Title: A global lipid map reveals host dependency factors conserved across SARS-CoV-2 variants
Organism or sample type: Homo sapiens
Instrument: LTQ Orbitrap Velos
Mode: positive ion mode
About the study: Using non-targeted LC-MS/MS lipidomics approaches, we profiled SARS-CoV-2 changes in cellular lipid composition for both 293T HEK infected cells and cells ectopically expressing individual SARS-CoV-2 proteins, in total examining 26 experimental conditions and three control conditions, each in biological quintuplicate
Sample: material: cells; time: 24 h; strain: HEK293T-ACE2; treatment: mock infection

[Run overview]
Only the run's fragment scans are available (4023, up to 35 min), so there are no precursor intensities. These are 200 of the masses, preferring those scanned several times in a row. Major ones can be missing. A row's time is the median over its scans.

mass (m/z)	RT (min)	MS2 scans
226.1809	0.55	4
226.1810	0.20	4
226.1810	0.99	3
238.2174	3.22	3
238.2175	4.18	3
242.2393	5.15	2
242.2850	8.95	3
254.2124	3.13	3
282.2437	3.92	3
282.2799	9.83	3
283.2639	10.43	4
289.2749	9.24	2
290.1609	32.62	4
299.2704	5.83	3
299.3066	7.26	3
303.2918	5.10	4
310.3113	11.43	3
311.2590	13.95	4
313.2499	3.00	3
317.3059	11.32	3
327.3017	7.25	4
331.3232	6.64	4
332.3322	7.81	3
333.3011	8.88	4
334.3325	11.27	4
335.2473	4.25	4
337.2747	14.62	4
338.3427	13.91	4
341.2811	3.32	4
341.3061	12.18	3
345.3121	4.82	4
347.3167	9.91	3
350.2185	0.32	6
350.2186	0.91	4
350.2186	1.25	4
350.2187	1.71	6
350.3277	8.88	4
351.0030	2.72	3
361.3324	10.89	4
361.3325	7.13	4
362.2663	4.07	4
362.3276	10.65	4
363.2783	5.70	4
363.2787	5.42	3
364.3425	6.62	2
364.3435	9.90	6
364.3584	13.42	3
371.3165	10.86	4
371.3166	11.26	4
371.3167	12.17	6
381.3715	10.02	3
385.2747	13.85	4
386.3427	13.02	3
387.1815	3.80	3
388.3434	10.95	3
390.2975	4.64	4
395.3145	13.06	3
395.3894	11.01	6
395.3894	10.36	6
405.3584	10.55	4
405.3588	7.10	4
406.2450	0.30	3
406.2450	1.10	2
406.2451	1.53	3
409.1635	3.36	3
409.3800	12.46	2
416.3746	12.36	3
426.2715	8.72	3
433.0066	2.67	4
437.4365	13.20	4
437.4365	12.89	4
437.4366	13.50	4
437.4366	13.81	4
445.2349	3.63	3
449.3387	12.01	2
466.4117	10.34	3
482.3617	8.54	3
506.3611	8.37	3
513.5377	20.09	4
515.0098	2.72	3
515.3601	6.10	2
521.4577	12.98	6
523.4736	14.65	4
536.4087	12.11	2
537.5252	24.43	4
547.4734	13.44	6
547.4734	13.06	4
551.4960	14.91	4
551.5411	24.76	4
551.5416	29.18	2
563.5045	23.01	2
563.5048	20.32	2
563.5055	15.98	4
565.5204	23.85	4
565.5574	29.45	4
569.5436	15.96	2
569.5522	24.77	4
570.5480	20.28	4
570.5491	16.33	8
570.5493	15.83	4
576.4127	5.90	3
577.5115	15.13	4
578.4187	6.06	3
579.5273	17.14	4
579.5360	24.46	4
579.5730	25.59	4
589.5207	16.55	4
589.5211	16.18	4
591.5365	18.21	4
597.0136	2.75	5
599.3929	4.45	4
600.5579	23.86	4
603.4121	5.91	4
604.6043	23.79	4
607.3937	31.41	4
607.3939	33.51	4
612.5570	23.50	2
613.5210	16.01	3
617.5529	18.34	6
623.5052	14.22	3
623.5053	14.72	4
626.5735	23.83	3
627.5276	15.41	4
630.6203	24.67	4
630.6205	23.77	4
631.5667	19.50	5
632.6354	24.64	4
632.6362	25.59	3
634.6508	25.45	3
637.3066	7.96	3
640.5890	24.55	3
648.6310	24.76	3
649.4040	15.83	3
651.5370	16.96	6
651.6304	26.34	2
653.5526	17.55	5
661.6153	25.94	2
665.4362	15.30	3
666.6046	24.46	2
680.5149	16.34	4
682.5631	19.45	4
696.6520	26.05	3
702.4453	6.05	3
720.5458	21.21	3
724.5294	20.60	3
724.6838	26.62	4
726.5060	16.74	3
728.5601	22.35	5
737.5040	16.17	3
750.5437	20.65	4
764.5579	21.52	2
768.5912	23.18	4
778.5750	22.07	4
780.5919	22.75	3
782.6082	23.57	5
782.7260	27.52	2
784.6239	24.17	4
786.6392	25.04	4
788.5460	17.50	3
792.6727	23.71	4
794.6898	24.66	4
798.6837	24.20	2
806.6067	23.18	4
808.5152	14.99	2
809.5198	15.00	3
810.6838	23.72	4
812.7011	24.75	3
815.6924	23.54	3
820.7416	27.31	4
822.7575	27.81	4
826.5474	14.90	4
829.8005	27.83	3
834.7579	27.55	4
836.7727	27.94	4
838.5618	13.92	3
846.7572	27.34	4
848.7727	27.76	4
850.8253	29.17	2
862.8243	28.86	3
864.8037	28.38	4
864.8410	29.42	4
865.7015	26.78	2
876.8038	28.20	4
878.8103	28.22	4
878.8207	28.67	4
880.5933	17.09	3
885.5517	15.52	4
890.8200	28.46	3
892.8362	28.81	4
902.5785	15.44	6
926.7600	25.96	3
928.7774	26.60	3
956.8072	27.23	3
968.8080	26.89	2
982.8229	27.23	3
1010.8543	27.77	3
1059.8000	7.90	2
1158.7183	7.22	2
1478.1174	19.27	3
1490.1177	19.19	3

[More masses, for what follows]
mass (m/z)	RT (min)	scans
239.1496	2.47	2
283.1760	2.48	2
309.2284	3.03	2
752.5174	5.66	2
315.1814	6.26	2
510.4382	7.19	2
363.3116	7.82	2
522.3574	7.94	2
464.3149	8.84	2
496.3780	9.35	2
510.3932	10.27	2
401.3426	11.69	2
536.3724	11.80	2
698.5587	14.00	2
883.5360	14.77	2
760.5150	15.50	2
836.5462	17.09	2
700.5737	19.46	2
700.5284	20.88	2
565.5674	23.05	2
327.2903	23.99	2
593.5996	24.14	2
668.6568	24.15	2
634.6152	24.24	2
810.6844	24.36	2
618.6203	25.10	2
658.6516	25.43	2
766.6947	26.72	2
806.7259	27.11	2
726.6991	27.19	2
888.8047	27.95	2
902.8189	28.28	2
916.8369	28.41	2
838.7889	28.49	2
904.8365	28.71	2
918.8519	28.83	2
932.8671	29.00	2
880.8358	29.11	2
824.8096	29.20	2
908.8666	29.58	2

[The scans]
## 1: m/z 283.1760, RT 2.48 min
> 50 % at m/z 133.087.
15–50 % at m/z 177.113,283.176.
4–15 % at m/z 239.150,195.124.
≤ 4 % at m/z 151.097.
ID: [M+H]+ of C12H26O7: Hexaethylene glycol, OCCOCCOCCOCCOCCOCCO. Confidence 0.96. Class: Organooxygen compounds.
Structure candidates for C12H26O7 [M+H]+, most likely first:
  0.96 Hexaethylene glycol, OCCOCCOCCOCCOCCOCCO
  0.04 other
Peak assignments:
  133.087 C6H13O3+
  177.113 C8H17O4+
  195.124 C8H19O5+ (C4H8O2 lost)
  239.150 C10H23O6+ (C2H4O lost)
  283.176 precursor

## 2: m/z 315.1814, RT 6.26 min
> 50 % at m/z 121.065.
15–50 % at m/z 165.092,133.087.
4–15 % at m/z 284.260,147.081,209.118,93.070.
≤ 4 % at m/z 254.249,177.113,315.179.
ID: Tentatively 2-[2-[2-[2-(2-phenoxyethoxy)ethoxy]ethoxy]ethoxy]ethanol, OCCOCCOCCOCCOCCOc1ccccc1 (C16H26O6, [M+H]+). Confidence 0.64.
Structure candidates for C16H26O6 [M+H]+, most likely first:
  0.64 2-[2-[2-[2-(2-phenoxyethoxy)ethoxy]ethoxy]ethoxy]ethanol, OCCOCCOCCOCCOCCOc1ccccc1
  0.36 other
Peak assignments:
  93.070 C7H9+
  121.065 C8H9O+
  133.087 C6H13O3+
  147.081 C10H11O+
  165.092 C10H13O2+
  209.118 C12H17O3+
  315.179 precursor

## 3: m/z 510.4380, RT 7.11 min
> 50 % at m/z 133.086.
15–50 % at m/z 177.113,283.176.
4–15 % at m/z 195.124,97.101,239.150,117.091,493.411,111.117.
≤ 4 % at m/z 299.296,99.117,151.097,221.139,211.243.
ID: Tentatively CCCCCCCCCCCCCCCOCCOCCOCCOCCOCCOCCO or a related isomer (C27H56O7, [M+NH4]+). Confidence 0.53. Class: Organooxygen compounds.
Structure candidates for C27H56O7 [M+NH4]+, most likely first:
  0.27 CCCCCCCCCCCCCCCOCCOCCOCCOCCOCCOCCO
  0.73 other
Peak assignments:
  97.101 C7H13+
  111.117 C8H15+
  117.091 C6H13O2+
  195.124 C8H19O5+
  239.150 C10H23O6+
  283.176 C12H27O7+
  493.411 C27H57O7+ (NH3 lost)

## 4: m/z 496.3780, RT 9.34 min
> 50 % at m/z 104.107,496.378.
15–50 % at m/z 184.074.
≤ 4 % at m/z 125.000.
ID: Likely the lipid LPC O-17:0 (C25H54NO6P, [M+H]+). Confidence 0.80.
Peak assignments:
  104.107 C5H14NO+
  184.074 C5H15NO4P+
  496.378 precursor

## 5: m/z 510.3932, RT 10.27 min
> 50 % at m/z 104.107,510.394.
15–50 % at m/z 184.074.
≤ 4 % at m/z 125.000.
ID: Likely the lipid LPC O-18:0 (C26H56NO6P, [M+H]+). Confidence 0.75.
Peak assignments:
  104.107 C5H14NO+
  184.074 C5H15NO4P+
  510.394 precursor

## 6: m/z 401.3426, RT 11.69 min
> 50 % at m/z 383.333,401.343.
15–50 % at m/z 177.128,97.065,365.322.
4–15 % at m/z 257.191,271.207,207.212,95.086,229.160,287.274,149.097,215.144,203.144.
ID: Formula C27H44O2, ion [M+H]+. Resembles 7-alpha-hydroxy-4-cholesten-3-one (CC(C)CCCC(C)C1CCC2C3C(O)CC4=CC(=O)CCC4(C)C3CCC12C) but not peak for peak; possibly an isomer. The spectrum does not separate it from 7alpha-Hydroxy-4-cholesten-3-one (CC(C)CCCC(C)C1CCC2C3C(O)C=C4CC(=O)CCC4(C)C3CCC12C).
Peak assignments:
  95.086 C7H11+
  97.065 C6H9O+
  149.097 C10H13O+
  177.128 C12H17O+
  203.144 C14H19O+
  207.212 C15H27+
  229.160 C16H21O+
  257.191 C18H25O+
  271.207 C19H27O+
  287.274 C21H35+
  365.322 C27H41+ (2 H2O lost)
  383.333 C27H43O+ (H2O lost)
  401.343 precursor

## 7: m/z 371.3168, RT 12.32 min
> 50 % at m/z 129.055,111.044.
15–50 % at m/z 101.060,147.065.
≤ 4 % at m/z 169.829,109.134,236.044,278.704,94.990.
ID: Likely Di(2-ethylhexyl) adipate, CCCCC(CC)COC(=O)CCCCC(=O)OCC(CC)CCCC (C22H42O4, [M+H]+). Confidence 0.76. Class: Fatty Acyls.
Structure candidates for C22H42O4 [M+H]+, most likely first:
  0.76 Di(2-ethylhexyl) adipate, CCCCC(CC)COC(=O)CCCCC(=O)OCC(CC)CCCC
  0.07 Dioctyl adipate, CCCCCCCCOC(=O)CCCCC(=O)OCCCCCCCC
  0.17 other
Peak assignments:
  101.060 C5H9O2+
  111.044 C6H7O2+
  129.055 C6H9O3+
  147.065 C6H11O4+

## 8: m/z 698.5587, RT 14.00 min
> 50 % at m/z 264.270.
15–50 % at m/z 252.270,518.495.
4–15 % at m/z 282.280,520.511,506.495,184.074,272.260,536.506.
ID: [M+H]+ of HexCer 18:1;O2/16:1, C40H75NO8 (rule-based lipid annotation).
Peak assignments:
  252.270 C17H34N+
  264.270 C18H34N+
  272.260 C16H34NO2+
  282.280 C18H36NO+
  506.495 C33H64NO2+
  518.495 C34H64NO2+
  520.511 C34H66NO2+
  536.506 C34H66NO3+

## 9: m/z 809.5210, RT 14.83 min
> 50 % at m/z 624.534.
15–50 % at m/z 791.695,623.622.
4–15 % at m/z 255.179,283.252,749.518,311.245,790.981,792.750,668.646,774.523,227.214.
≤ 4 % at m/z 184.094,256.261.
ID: Likely the lipid PI 32:1 (C41H77O13P, [M+H]+). Another ion of the same compound would help confirm this. Confidence 0.74.

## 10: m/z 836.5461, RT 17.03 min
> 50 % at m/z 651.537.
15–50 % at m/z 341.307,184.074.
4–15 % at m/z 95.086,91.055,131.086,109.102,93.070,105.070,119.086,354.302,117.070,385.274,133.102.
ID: phosphatidylserine; PS 40:6; C46H78NO10P; [M+H]+.
Peak assignments:
  91.055 C7H7+
  93.070 C7H9+
  95.086 C7H11+
  105.070 C8H9+
  109.102 C8H13+
  117.070 C9H9+
  119.086 C9H11+
  131.086 C10H11+
  133.102 C10H13+
  341.307 C21H41O3+
  354.302 C21H40NO3+

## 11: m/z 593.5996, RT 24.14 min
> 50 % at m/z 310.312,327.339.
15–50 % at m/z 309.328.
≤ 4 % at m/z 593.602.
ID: Likely CCCCCCCCCCCCCCCCCC(=O)NCCNC(=O)CCCCCCCCCCCCCCCCC or a close isomer (C38H76N2O2, [M+H]+). Confidence 0.75. Class: Fatty Acyls.
Peak assignments:
  309.328 C20H41N2+
  310.312 C20H40NO+
  327.339 C20H43N2O+
  593.602 precursor

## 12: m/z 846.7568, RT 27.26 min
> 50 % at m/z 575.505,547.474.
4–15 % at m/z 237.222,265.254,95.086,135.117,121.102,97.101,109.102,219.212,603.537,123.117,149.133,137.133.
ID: Lipid: TG 50:3 (C53H96O6, [M+NH4]+).
Peak assignments:
  95.086 C7H11+
  97.101 C7H13+
  109.102 C8H13+
  121.102 C9H13+
  123.117 C9H15+
  135.117 C10H15+
  137.133 C10H17+
  149.133 C11H17+
  219.212 C16H27+
  237.222 C16H29O+
  265.254 C18H33O+
  547.474 C35H63O4+
  575.505 C37H67O4+
  603.537 C39H71O4+

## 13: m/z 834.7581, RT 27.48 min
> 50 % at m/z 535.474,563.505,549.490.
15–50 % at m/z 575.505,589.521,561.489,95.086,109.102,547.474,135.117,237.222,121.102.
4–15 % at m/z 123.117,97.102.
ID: Lipid: TG 49:2 (C52H96O6, [M+NH4]+). Sum composition; the individual chains are not resolved.
Peak assignments:
  95.086 C7H11+
  97.102 C7H13+
  109.102 C8H13+
  121.102 C9H13+
  123.117 C9H15+
  135.117 C10H15+
  237.222 C16H29O+
  535.474 C34H63O4+
  547.474 C35H63O4+
  549.490 C35H65O4+
  561.489 C36H65O4+
  563.505 C36H67O4+
  575.505 C37H67O4+
  589.521 C38H69O4+

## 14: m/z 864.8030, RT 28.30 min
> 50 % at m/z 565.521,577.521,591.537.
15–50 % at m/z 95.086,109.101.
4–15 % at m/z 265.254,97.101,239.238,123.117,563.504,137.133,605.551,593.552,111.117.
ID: [M+NH4]+ of TG 51:1, C54H102O6 (rule-based lipid annotation).
Peak assignments:
  95.086 C7H11+
  97.101 C7H13+
  109.101 C8H13+
  111.117 C8H15+
  123.117 C9H15+
  137.133 C10H17+
  239.238 C16H31O+
  265.254 C18H33O+
  563.504 C36H67O4+
  565.521 C36H69O4+
  577.521 C37H69O4+
  591.537 C38H71O4+
  593.552 C38H73O4+
  605.551 C39H73O4+

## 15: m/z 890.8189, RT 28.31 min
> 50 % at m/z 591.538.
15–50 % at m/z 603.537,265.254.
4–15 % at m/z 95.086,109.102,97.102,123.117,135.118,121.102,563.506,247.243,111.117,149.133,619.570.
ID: Lipid: TG 53:2 (C56H104O6, [M+NH4]+).
Peak assignments:
  95.086 C7H11+
  97.102 C7H13+
  109.102 C8H13+
  111.117 C8H15+
  121.102 C9H13+
  123.117 C9H15+
  135.118 C10H15+
  149.133 C11H17+
  247.243 C18H31+
  265.254 C18H33O+
  563.506 C36H67O4+
  591.538 C38H71O4+
  603.537 C39H71O4+
  619.570 C40H75O4+

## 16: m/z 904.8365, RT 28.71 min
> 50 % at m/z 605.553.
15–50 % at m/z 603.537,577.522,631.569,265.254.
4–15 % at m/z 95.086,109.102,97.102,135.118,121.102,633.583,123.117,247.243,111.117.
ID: [M+NH4]+ of TG 54:2, C57H106O6 (rule-based lipid annotation). Only the total of carbons and double bonds is known.
Peak assignments:
  95.086 C7H11+
  97.102 C7H13+
  109.102 C8H13+
  111.117 C8H15+
  121.102 C9H13+
  123.117 C9H15+
  135.118 C10H15+
  247.243 C18H31+
  265.254 C18H33O+
  577.522 C37H69O4+
  603.537 C39H71O4+
  605.553 C39H73O4+
  631.569 C41H75O4+
  633.583 C41H77O4+

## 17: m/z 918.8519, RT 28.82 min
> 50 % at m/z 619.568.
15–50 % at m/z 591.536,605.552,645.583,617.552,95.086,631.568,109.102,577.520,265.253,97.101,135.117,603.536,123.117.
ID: [M+NH4]+ of TG 55:2, C58H108O6 (rule-based lipid annotation). Only the total of carbons and double bonds is known.
Peak assignments:
  95.086 C7H11+
  97.101 C7H13+
  109.102 C8H13+
  123.117 C9H15+
  135.117 C10H15+
  265.253 C18H33O+
  577.520 C37H69O4+
  591.536 C38H71O4+
  603.536 C39H71O4+
  605.552 C39H73O4+
  617.552 C40H73O4+
  619.568 C40H75O4+
  631.568 C41H75O4+
  645.583 C42H77O4+

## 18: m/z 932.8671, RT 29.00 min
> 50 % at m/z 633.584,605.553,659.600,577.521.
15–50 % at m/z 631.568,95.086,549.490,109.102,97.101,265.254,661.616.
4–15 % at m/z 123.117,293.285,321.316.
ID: triacylglycerol; TG 56:2; C59H110O6; [M+NH4]+. Sum composition; the individual chains are not resolved.
Peak assignments:
  95.086 C7H11+
  97.101 C7H13+
  109.102 C8H13+
  123.117 C9H15+
  265.254 C18H33O+
  293.285 C20H37O+
  321.316 C22H41O+
  549.490 C35H65O4+
  577.521 C37H69O4+
  605.553 C39H73O4+
  631.568 C41H75O4+
  633.584 C41H77O4+
  659.600 C43H79O4+
  661.616 C43H81O4+

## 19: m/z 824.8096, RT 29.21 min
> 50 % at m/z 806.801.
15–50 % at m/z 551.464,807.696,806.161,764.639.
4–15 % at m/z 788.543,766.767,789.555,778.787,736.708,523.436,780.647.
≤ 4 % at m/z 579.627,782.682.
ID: Likely the lipid Cer 52:0;O4 (C52H105NO5, [M+H]+).

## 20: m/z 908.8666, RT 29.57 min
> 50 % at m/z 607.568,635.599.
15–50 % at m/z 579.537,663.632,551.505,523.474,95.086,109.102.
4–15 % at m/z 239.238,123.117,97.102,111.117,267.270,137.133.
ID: [M+NH4]+ of TG 54:0, C57H110O6 (rule-based lipid annotation). Sum composition; the individual chains are not resolved.
Peak assignments:
  95.086 C7H11+
  97.102 C7H13+
  109.102 C8H13+
  111.117 C8H15+
  123.117 C9H15+
  137.133 C10H17+
  239.238 C16H31O+
  267.270 C18H35O+
  523.474 C33H63O4+
  551.505 C35H67O4+
  579.537 C37H71O4+
  607.568 C39H75O4+
  635.599 C41H79O4+
  663.632 C43H83O4+

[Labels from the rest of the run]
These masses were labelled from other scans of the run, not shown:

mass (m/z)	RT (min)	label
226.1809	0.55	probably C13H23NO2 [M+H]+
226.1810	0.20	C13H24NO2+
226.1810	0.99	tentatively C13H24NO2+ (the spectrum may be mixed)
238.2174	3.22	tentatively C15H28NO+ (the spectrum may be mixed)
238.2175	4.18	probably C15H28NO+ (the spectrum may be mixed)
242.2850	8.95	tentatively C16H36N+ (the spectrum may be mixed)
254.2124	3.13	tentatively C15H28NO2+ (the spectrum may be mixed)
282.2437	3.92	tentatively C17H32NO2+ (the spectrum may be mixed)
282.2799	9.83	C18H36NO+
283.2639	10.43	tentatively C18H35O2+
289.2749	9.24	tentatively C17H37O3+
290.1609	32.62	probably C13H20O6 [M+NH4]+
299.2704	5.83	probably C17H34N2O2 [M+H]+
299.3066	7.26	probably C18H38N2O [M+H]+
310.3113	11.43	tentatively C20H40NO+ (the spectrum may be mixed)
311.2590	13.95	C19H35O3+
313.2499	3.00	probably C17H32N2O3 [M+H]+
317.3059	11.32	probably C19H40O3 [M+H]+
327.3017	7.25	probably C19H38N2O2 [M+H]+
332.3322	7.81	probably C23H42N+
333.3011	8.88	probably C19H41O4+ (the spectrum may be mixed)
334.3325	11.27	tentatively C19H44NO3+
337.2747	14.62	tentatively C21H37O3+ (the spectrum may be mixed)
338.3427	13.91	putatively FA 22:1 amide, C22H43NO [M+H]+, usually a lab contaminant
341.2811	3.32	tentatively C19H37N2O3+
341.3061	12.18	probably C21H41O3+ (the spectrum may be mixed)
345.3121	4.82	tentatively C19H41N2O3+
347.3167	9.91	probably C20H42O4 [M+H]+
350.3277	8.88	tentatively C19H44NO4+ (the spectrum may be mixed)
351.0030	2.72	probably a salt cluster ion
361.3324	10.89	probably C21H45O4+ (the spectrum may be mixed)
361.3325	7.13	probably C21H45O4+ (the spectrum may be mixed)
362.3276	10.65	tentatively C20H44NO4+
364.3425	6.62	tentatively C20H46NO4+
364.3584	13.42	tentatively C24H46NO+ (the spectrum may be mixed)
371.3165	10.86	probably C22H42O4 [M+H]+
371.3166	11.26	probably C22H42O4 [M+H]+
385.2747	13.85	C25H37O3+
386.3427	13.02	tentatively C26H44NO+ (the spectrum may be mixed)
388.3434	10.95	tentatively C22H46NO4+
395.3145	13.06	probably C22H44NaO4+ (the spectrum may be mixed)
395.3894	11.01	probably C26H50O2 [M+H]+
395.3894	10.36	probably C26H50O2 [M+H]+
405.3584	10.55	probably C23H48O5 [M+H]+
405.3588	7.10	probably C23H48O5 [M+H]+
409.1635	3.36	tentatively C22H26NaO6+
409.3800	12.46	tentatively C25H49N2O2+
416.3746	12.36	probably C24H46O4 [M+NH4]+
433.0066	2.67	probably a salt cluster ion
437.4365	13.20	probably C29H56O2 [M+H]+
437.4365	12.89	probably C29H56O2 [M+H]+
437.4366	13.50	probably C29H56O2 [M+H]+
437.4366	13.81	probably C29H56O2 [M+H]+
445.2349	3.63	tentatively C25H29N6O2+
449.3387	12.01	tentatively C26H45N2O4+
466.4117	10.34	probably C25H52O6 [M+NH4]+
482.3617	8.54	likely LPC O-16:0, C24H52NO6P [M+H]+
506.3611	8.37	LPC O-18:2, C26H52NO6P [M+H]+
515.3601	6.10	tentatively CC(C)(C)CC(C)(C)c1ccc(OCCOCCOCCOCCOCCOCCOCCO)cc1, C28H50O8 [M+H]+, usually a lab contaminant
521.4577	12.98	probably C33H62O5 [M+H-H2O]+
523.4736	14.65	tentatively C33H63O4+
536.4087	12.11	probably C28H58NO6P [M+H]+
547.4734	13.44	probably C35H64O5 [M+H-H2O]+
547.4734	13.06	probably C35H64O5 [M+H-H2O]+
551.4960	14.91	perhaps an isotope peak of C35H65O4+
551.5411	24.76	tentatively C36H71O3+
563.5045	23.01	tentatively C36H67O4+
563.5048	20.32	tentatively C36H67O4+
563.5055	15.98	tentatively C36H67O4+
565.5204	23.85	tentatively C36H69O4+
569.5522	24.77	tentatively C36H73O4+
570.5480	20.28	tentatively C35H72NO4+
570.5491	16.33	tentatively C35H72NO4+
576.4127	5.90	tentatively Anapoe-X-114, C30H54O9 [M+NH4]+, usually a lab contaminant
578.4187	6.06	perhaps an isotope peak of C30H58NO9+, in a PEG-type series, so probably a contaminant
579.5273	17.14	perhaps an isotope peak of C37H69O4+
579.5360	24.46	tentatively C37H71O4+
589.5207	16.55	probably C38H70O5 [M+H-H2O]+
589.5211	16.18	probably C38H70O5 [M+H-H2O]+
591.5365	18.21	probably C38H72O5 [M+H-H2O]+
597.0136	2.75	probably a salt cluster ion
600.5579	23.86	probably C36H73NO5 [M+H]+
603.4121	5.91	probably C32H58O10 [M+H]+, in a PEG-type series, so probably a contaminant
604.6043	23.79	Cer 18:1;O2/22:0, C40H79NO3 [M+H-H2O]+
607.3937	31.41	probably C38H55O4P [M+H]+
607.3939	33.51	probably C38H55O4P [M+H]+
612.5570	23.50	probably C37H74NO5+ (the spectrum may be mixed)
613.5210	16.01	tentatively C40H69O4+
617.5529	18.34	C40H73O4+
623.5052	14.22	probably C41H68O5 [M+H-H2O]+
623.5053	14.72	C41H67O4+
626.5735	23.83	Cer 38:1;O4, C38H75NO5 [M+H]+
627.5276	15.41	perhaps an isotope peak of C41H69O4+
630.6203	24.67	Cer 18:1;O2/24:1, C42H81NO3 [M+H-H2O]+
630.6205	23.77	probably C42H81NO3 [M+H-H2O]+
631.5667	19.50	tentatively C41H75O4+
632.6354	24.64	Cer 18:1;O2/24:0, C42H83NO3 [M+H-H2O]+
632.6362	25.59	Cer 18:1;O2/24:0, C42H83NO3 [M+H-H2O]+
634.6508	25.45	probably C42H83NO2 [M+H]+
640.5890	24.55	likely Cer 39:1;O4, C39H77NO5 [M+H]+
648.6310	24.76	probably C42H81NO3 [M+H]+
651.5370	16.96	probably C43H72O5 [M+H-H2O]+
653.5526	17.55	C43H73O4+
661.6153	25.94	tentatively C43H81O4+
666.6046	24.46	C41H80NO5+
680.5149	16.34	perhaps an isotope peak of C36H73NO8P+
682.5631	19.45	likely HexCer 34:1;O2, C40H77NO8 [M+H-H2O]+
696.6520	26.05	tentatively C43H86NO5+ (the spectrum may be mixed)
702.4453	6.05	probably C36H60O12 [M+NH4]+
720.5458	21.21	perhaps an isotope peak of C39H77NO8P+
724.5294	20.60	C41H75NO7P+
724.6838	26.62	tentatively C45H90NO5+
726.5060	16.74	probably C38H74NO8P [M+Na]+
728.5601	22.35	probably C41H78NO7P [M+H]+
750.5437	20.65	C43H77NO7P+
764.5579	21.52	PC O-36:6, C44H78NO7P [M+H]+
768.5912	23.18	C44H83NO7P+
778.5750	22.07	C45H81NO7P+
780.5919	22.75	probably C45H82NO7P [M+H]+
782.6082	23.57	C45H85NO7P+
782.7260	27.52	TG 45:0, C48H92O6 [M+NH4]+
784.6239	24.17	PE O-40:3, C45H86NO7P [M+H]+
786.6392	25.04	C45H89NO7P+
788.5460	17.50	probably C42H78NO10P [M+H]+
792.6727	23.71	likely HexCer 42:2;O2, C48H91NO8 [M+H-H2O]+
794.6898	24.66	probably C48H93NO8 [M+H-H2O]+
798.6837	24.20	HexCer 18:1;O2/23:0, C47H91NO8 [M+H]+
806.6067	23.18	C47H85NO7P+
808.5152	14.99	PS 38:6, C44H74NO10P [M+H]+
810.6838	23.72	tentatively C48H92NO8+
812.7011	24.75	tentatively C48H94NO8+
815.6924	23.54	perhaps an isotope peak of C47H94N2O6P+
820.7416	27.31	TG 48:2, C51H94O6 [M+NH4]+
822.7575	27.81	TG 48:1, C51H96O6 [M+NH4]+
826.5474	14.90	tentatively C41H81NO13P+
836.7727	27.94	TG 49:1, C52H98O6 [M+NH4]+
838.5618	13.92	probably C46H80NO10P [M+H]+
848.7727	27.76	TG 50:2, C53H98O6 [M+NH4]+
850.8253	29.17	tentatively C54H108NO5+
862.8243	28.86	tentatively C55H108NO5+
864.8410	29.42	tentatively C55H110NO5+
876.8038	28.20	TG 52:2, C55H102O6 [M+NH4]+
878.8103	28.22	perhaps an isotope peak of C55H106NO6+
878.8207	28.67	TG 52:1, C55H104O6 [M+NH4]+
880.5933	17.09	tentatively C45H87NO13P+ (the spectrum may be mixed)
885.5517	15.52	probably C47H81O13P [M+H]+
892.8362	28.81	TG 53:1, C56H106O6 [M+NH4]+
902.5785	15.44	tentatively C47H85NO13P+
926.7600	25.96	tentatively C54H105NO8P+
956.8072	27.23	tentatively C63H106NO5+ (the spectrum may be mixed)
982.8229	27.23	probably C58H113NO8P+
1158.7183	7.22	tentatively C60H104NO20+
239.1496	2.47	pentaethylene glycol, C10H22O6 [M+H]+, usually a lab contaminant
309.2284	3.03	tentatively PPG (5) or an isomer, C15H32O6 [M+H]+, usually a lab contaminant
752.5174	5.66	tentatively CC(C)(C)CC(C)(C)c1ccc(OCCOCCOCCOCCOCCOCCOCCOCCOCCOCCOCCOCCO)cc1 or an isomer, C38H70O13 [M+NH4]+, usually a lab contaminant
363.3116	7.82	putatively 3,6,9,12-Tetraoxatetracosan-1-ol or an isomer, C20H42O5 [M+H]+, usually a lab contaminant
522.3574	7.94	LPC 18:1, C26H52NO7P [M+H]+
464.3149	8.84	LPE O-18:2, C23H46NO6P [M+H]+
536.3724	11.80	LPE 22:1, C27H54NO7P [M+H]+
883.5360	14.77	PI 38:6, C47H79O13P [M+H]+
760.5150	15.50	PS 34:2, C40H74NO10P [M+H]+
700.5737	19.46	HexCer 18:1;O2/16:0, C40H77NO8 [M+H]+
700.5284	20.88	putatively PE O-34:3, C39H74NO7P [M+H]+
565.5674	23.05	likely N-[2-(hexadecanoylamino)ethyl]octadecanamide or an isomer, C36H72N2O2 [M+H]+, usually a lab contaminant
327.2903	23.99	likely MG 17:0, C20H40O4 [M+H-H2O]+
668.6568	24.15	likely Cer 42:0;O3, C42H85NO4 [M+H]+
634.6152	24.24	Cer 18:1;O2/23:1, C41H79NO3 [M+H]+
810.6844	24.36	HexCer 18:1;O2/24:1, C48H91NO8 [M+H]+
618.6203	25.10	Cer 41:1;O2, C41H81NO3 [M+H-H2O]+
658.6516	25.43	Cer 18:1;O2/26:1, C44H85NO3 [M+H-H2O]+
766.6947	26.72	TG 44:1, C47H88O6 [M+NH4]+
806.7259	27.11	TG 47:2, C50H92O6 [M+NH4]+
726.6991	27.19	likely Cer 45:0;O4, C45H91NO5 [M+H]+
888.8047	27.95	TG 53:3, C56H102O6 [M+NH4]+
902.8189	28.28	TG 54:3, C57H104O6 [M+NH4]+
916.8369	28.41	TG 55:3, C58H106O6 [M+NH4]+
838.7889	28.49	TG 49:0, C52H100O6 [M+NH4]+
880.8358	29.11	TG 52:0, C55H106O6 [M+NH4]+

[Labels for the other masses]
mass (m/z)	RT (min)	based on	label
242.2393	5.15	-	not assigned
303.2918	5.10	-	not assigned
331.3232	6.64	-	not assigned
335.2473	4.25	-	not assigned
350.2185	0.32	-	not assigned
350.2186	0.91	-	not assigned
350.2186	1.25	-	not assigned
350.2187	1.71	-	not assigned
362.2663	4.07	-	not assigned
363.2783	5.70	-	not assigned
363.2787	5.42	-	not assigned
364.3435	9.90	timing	probably [M+NH4]+ of the molecule that gives 347.3167 (C20H42O4)
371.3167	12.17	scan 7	likely Di(2-ethylhexyl) adipate, C22H42O4 [M+H]+, usually a lab contaminant
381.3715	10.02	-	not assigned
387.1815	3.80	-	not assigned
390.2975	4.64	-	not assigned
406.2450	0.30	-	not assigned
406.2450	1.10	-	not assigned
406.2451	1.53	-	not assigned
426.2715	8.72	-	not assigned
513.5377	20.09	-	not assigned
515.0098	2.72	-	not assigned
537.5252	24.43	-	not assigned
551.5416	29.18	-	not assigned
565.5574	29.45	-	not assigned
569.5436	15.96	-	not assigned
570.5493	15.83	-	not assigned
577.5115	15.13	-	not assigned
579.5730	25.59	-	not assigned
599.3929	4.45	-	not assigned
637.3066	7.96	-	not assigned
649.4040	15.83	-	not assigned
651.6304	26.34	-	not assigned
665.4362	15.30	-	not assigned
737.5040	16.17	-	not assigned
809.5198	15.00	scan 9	likely PI 32:1, C41H77O13P [M+H]+
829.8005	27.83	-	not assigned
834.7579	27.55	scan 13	TG 49:2, C52H96O6 [M+NH4]+
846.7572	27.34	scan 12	TG 50:3, C53H96O6 [M+NH4]+
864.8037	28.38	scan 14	TG 51:1, C54H102O6 [M+NH4]+
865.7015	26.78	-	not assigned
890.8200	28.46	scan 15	TG 53:2, C56H104O6 [M+NH4]+
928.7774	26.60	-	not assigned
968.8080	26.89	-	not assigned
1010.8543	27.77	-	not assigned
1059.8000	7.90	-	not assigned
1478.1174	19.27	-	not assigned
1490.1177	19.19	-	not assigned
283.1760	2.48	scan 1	Hexaethylene glycol, C12H26O7 [M+H]+, usually a lab contaminant
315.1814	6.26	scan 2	tentatively 2-[2-[2-[2-(2-phenoxyethoxy)ethoxy]ethoxy]ethoxy]ethanol, C16H26O6 [M+H]+, usually a lab contaminant
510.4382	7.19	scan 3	tentatively CCCCCCCCCCCCCCCOCCOCCOCCOCCOCCOCCO or an isomer, C27H56O7 [M+NH4]+, usually a lab contaminant
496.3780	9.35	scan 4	likely LPC O-17:0, C25H54NO6P [M+H]+
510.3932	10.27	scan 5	likely LPC O-18:0, C26H56NO6P [M+H]+
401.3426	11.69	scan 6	tentatively 7-alpha-hydroxy-4-cholesten-3-one or an isomer, C27H44O2 [M+H]+
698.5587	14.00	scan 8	HexCer 18:1;O2/16:1, C40H75NO8 [M+H]+
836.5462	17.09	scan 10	PS 40:6, C46H78NO10P [M+H]+
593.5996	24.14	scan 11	likely CCCCCCCCCCCCCCCCCC(=O)NCCNC(=O)CCCCCCCCCCCCCCCCC or an isomer, C38H76N2O2 [M+H]+, usually a lab contaminant
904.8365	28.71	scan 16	TG 54:2, C57H106O6 [M+NH4]+
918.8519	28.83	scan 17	TG 55:2, C58H108O6 [M+NH4]+
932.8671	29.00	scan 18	TG 56:2, C59H110O6 [M+NH4]+
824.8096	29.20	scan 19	likely Cer 52:0;O4, C52H105NO5 [M+H]+
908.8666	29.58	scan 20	TG 54:0, C57H110O6 [M+NH4]+

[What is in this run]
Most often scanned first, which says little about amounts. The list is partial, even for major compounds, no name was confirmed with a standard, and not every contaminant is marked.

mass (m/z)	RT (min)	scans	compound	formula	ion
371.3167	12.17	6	likely Di(2-ethylhexyl) adipate, usually a lab contaminant	C22H42O4	[M+H]+
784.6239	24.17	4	PE O-40:3	C45H86NO7P	[M+H]+
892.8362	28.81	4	TG 53:1	C56H106O6	[M+NH4]+
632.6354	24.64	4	Cer 18:1;O2/24:0	C42H83NO3	[M+H-H2O]+
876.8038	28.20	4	TG 52:2	C55H102O6	[M+NH4]+
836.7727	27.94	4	TG 49:1	C52H98O6	[M+NH4]+
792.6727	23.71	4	likely HexCer 42:2;O2	C48H91NO8	[M+H-H2O]+
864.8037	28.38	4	TG 51:1	C54H102O6	[M+NH4]+
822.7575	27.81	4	TG 48:1	C51H96O6	[M+NH4]+
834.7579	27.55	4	TG 49:2	C52H96O6	[M+NH4]+
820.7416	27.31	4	TG 48:2	C51H94O6	[M+NH4]+
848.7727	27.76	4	TG 50:2	C53H98O6	[M+NH4]+
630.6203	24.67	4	Cer 18:1;O2/24:1	C42H81NO3	[M+H-H2O]+
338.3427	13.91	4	putatively FA 22:1 amide, usually a lab contaminant	C22H43NO	[M+H]+
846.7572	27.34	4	TG 50:3	C53H96O6	[M+NH4]+
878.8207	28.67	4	TG 52:1	C55H104O6	[M+NH4]+
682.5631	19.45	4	likely HexCer 34:1;O2	C40H77NO8	[M+H-H2O]+
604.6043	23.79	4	Cer 18:1;O2/22:0	C40H79NO3	[M+H-H2O]+
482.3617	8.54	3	likely LPC O-16:0	C24H52NO6P	[M+H]+
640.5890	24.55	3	likely Cer 39:1;O4	C39H77NO5	[M+H]+
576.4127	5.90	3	tentatively Anapoe-X-114, usually a lab contaminant	C30H54O9	[M+NH4]+
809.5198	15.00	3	likely PI 32:1	C41H77O13P	[M+H]+
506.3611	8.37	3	LPC O-18:2	C26H52NO6P	[M+H]+
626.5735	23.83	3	Cer 38:1;O4	C38H75NO5	[M+H]+
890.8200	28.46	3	TG 53:2	C56H104O6	[M+NH4]+
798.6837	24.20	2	HexCer 18:1;O2/23:0	C47H91NO8	[M+H]+
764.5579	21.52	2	PC O-36:6	C44H78NO7P	[M+H]+
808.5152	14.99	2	PS 38:6	C44H74NO10P	[M+H]+
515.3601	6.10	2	tentatively CC(C)(C)CC(C)(C)c1ccc(OCCOCCOCCOCCOCCOCCOCCO)cc1, usually a lab contaminant	C28H50O8	[M+H]+
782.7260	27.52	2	TG 45:0	C48H92O6	[M+NH4]+
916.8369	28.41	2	TG 55:3	C58H106O6	[M+NH4]+
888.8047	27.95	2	TG 53:3	C56H102O6	[M+NH4]+
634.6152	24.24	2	Cer 18:1;O2/23:1	C41H79NO3	[M+H]+
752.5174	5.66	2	tentatively CC(C)(C)CC(C)(C)c1ccc(OCCOCCOCCOCCOCCOCCOCCOCCOCCOCCOCCOCCO)cc1 or an isomer, usually a lab contaminant	C38H70O13	[M+NH4]+
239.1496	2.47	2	pentaethylene glycol, usually a lab contaminant	C10H22O6	[M+H]+
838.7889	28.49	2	TG 49:0	C52H100O6	[M+NH4]+
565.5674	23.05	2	likely N-[2-(hexadecanoylamino)ethyl]octadecanamide or an isomer, usually a lab contaminant	C36H72N2O2	[M+H]+
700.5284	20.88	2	putatively PE O-34:3	C39H74NO7P	[M+H]+
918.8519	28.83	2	TG 55:2	C58H108O6	[M+NH4]+
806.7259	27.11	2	TG 47:2	C50H92O6	[M+NH4]+
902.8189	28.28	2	TG 54:3	C57H104O6	[M+NH4]+
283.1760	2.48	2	Hexaethylene glycol, usually a lab contaminant	C12H26O7	[M+H]+
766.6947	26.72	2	TG 44:1	C47H88O6	[M+NH4]+
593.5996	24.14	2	likely CCCCCCCCCCCCCCCCCC(=O)NCCNC(=O)CCCCCCCCCCCCCCCCC or an isomer, usually a lab contaminant	C38H76N2O2	[M+H]+
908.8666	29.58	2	TG 54:0	C57H110O6	[M+NH4]+
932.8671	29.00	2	TG 56:2	C59H110O6	[M+NH4]+
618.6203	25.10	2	Cer 41:1;O2	C41H81NO3	[M+H-H2O]+
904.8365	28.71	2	TG 54:2	C57H106O6	[M+NH4]+
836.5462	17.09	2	PS 40:6	C46H78NO10P	[M+H]+
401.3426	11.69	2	tentatively 7-alpha-hydroxy-4-cholesten-3-one or an isomer	C27H44O2	[M+H]+
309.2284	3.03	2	tentatively PPG (5) or an isomer, usually a lab contaminant	C15H32O6	[M+H]+
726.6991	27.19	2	likely Cer 45:0;O4	C45H91NO5	[M+H]+
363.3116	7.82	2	putatively 3,6,9,12-Tetraoxatetracosan-1-ol or an isomer, usually a lab contaminant	C20H42O5	[M+H]+
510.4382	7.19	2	tentatively CCCCCCCCCCCCCCCOCCOCCOCCOCCOCCOCCO or an isomer, usually a lab contaminant	C27H56O7	[M+NH4]+
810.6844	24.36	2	HexCer 18:1;O2/24:1	C48H91NO8	[M+H]+
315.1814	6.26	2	tentatively 2-[2-[2-[2-(2-phenoxyethoxy)ethoxy]ethoxy]ethoxy]ethanol, usually a lab contaminant	C16H26O6	[M+H]+
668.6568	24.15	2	likely Cer 42:0;O3	C42H85NO4	[M+H]+
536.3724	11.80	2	LPE 22:1	C27H54NO7P	[M+H]+
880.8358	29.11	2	TG 52:0	C55H106O6	[M+NH4]+
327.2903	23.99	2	likely MG 17:0	C20H40O4	[M+H-H2O]+
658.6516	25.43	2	Cer 18:1;O2/26:1	C44H85NO3	[M+H-H2O]+
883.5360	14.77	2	PI 38:6	C47H79O13P	[M+H]+
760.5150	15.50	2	PS 34:2	C40H74NO10P	[M+H]+
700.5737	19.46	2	HexCer 18:1;O2/16:0	C40H77NO8	[M+H]+
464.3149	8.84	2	LPE O-18:2	C23H46NO6P	[M+H]+
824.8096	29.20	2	likely Cer 52:0;O4	C52H105NO5	[M+H]+
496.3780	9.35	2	likely LPC O-17:0	C25H54NO6P	[M+H]+
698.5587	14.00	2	HexCer 18:1;O2/16:1	C40H75NO8	[M+H]+
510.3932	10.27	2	likely LPC O-18:0	C26H56NO6P	[M+H]+
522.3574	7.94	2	LPC 18:1	C26H52NO7P	[M+H]+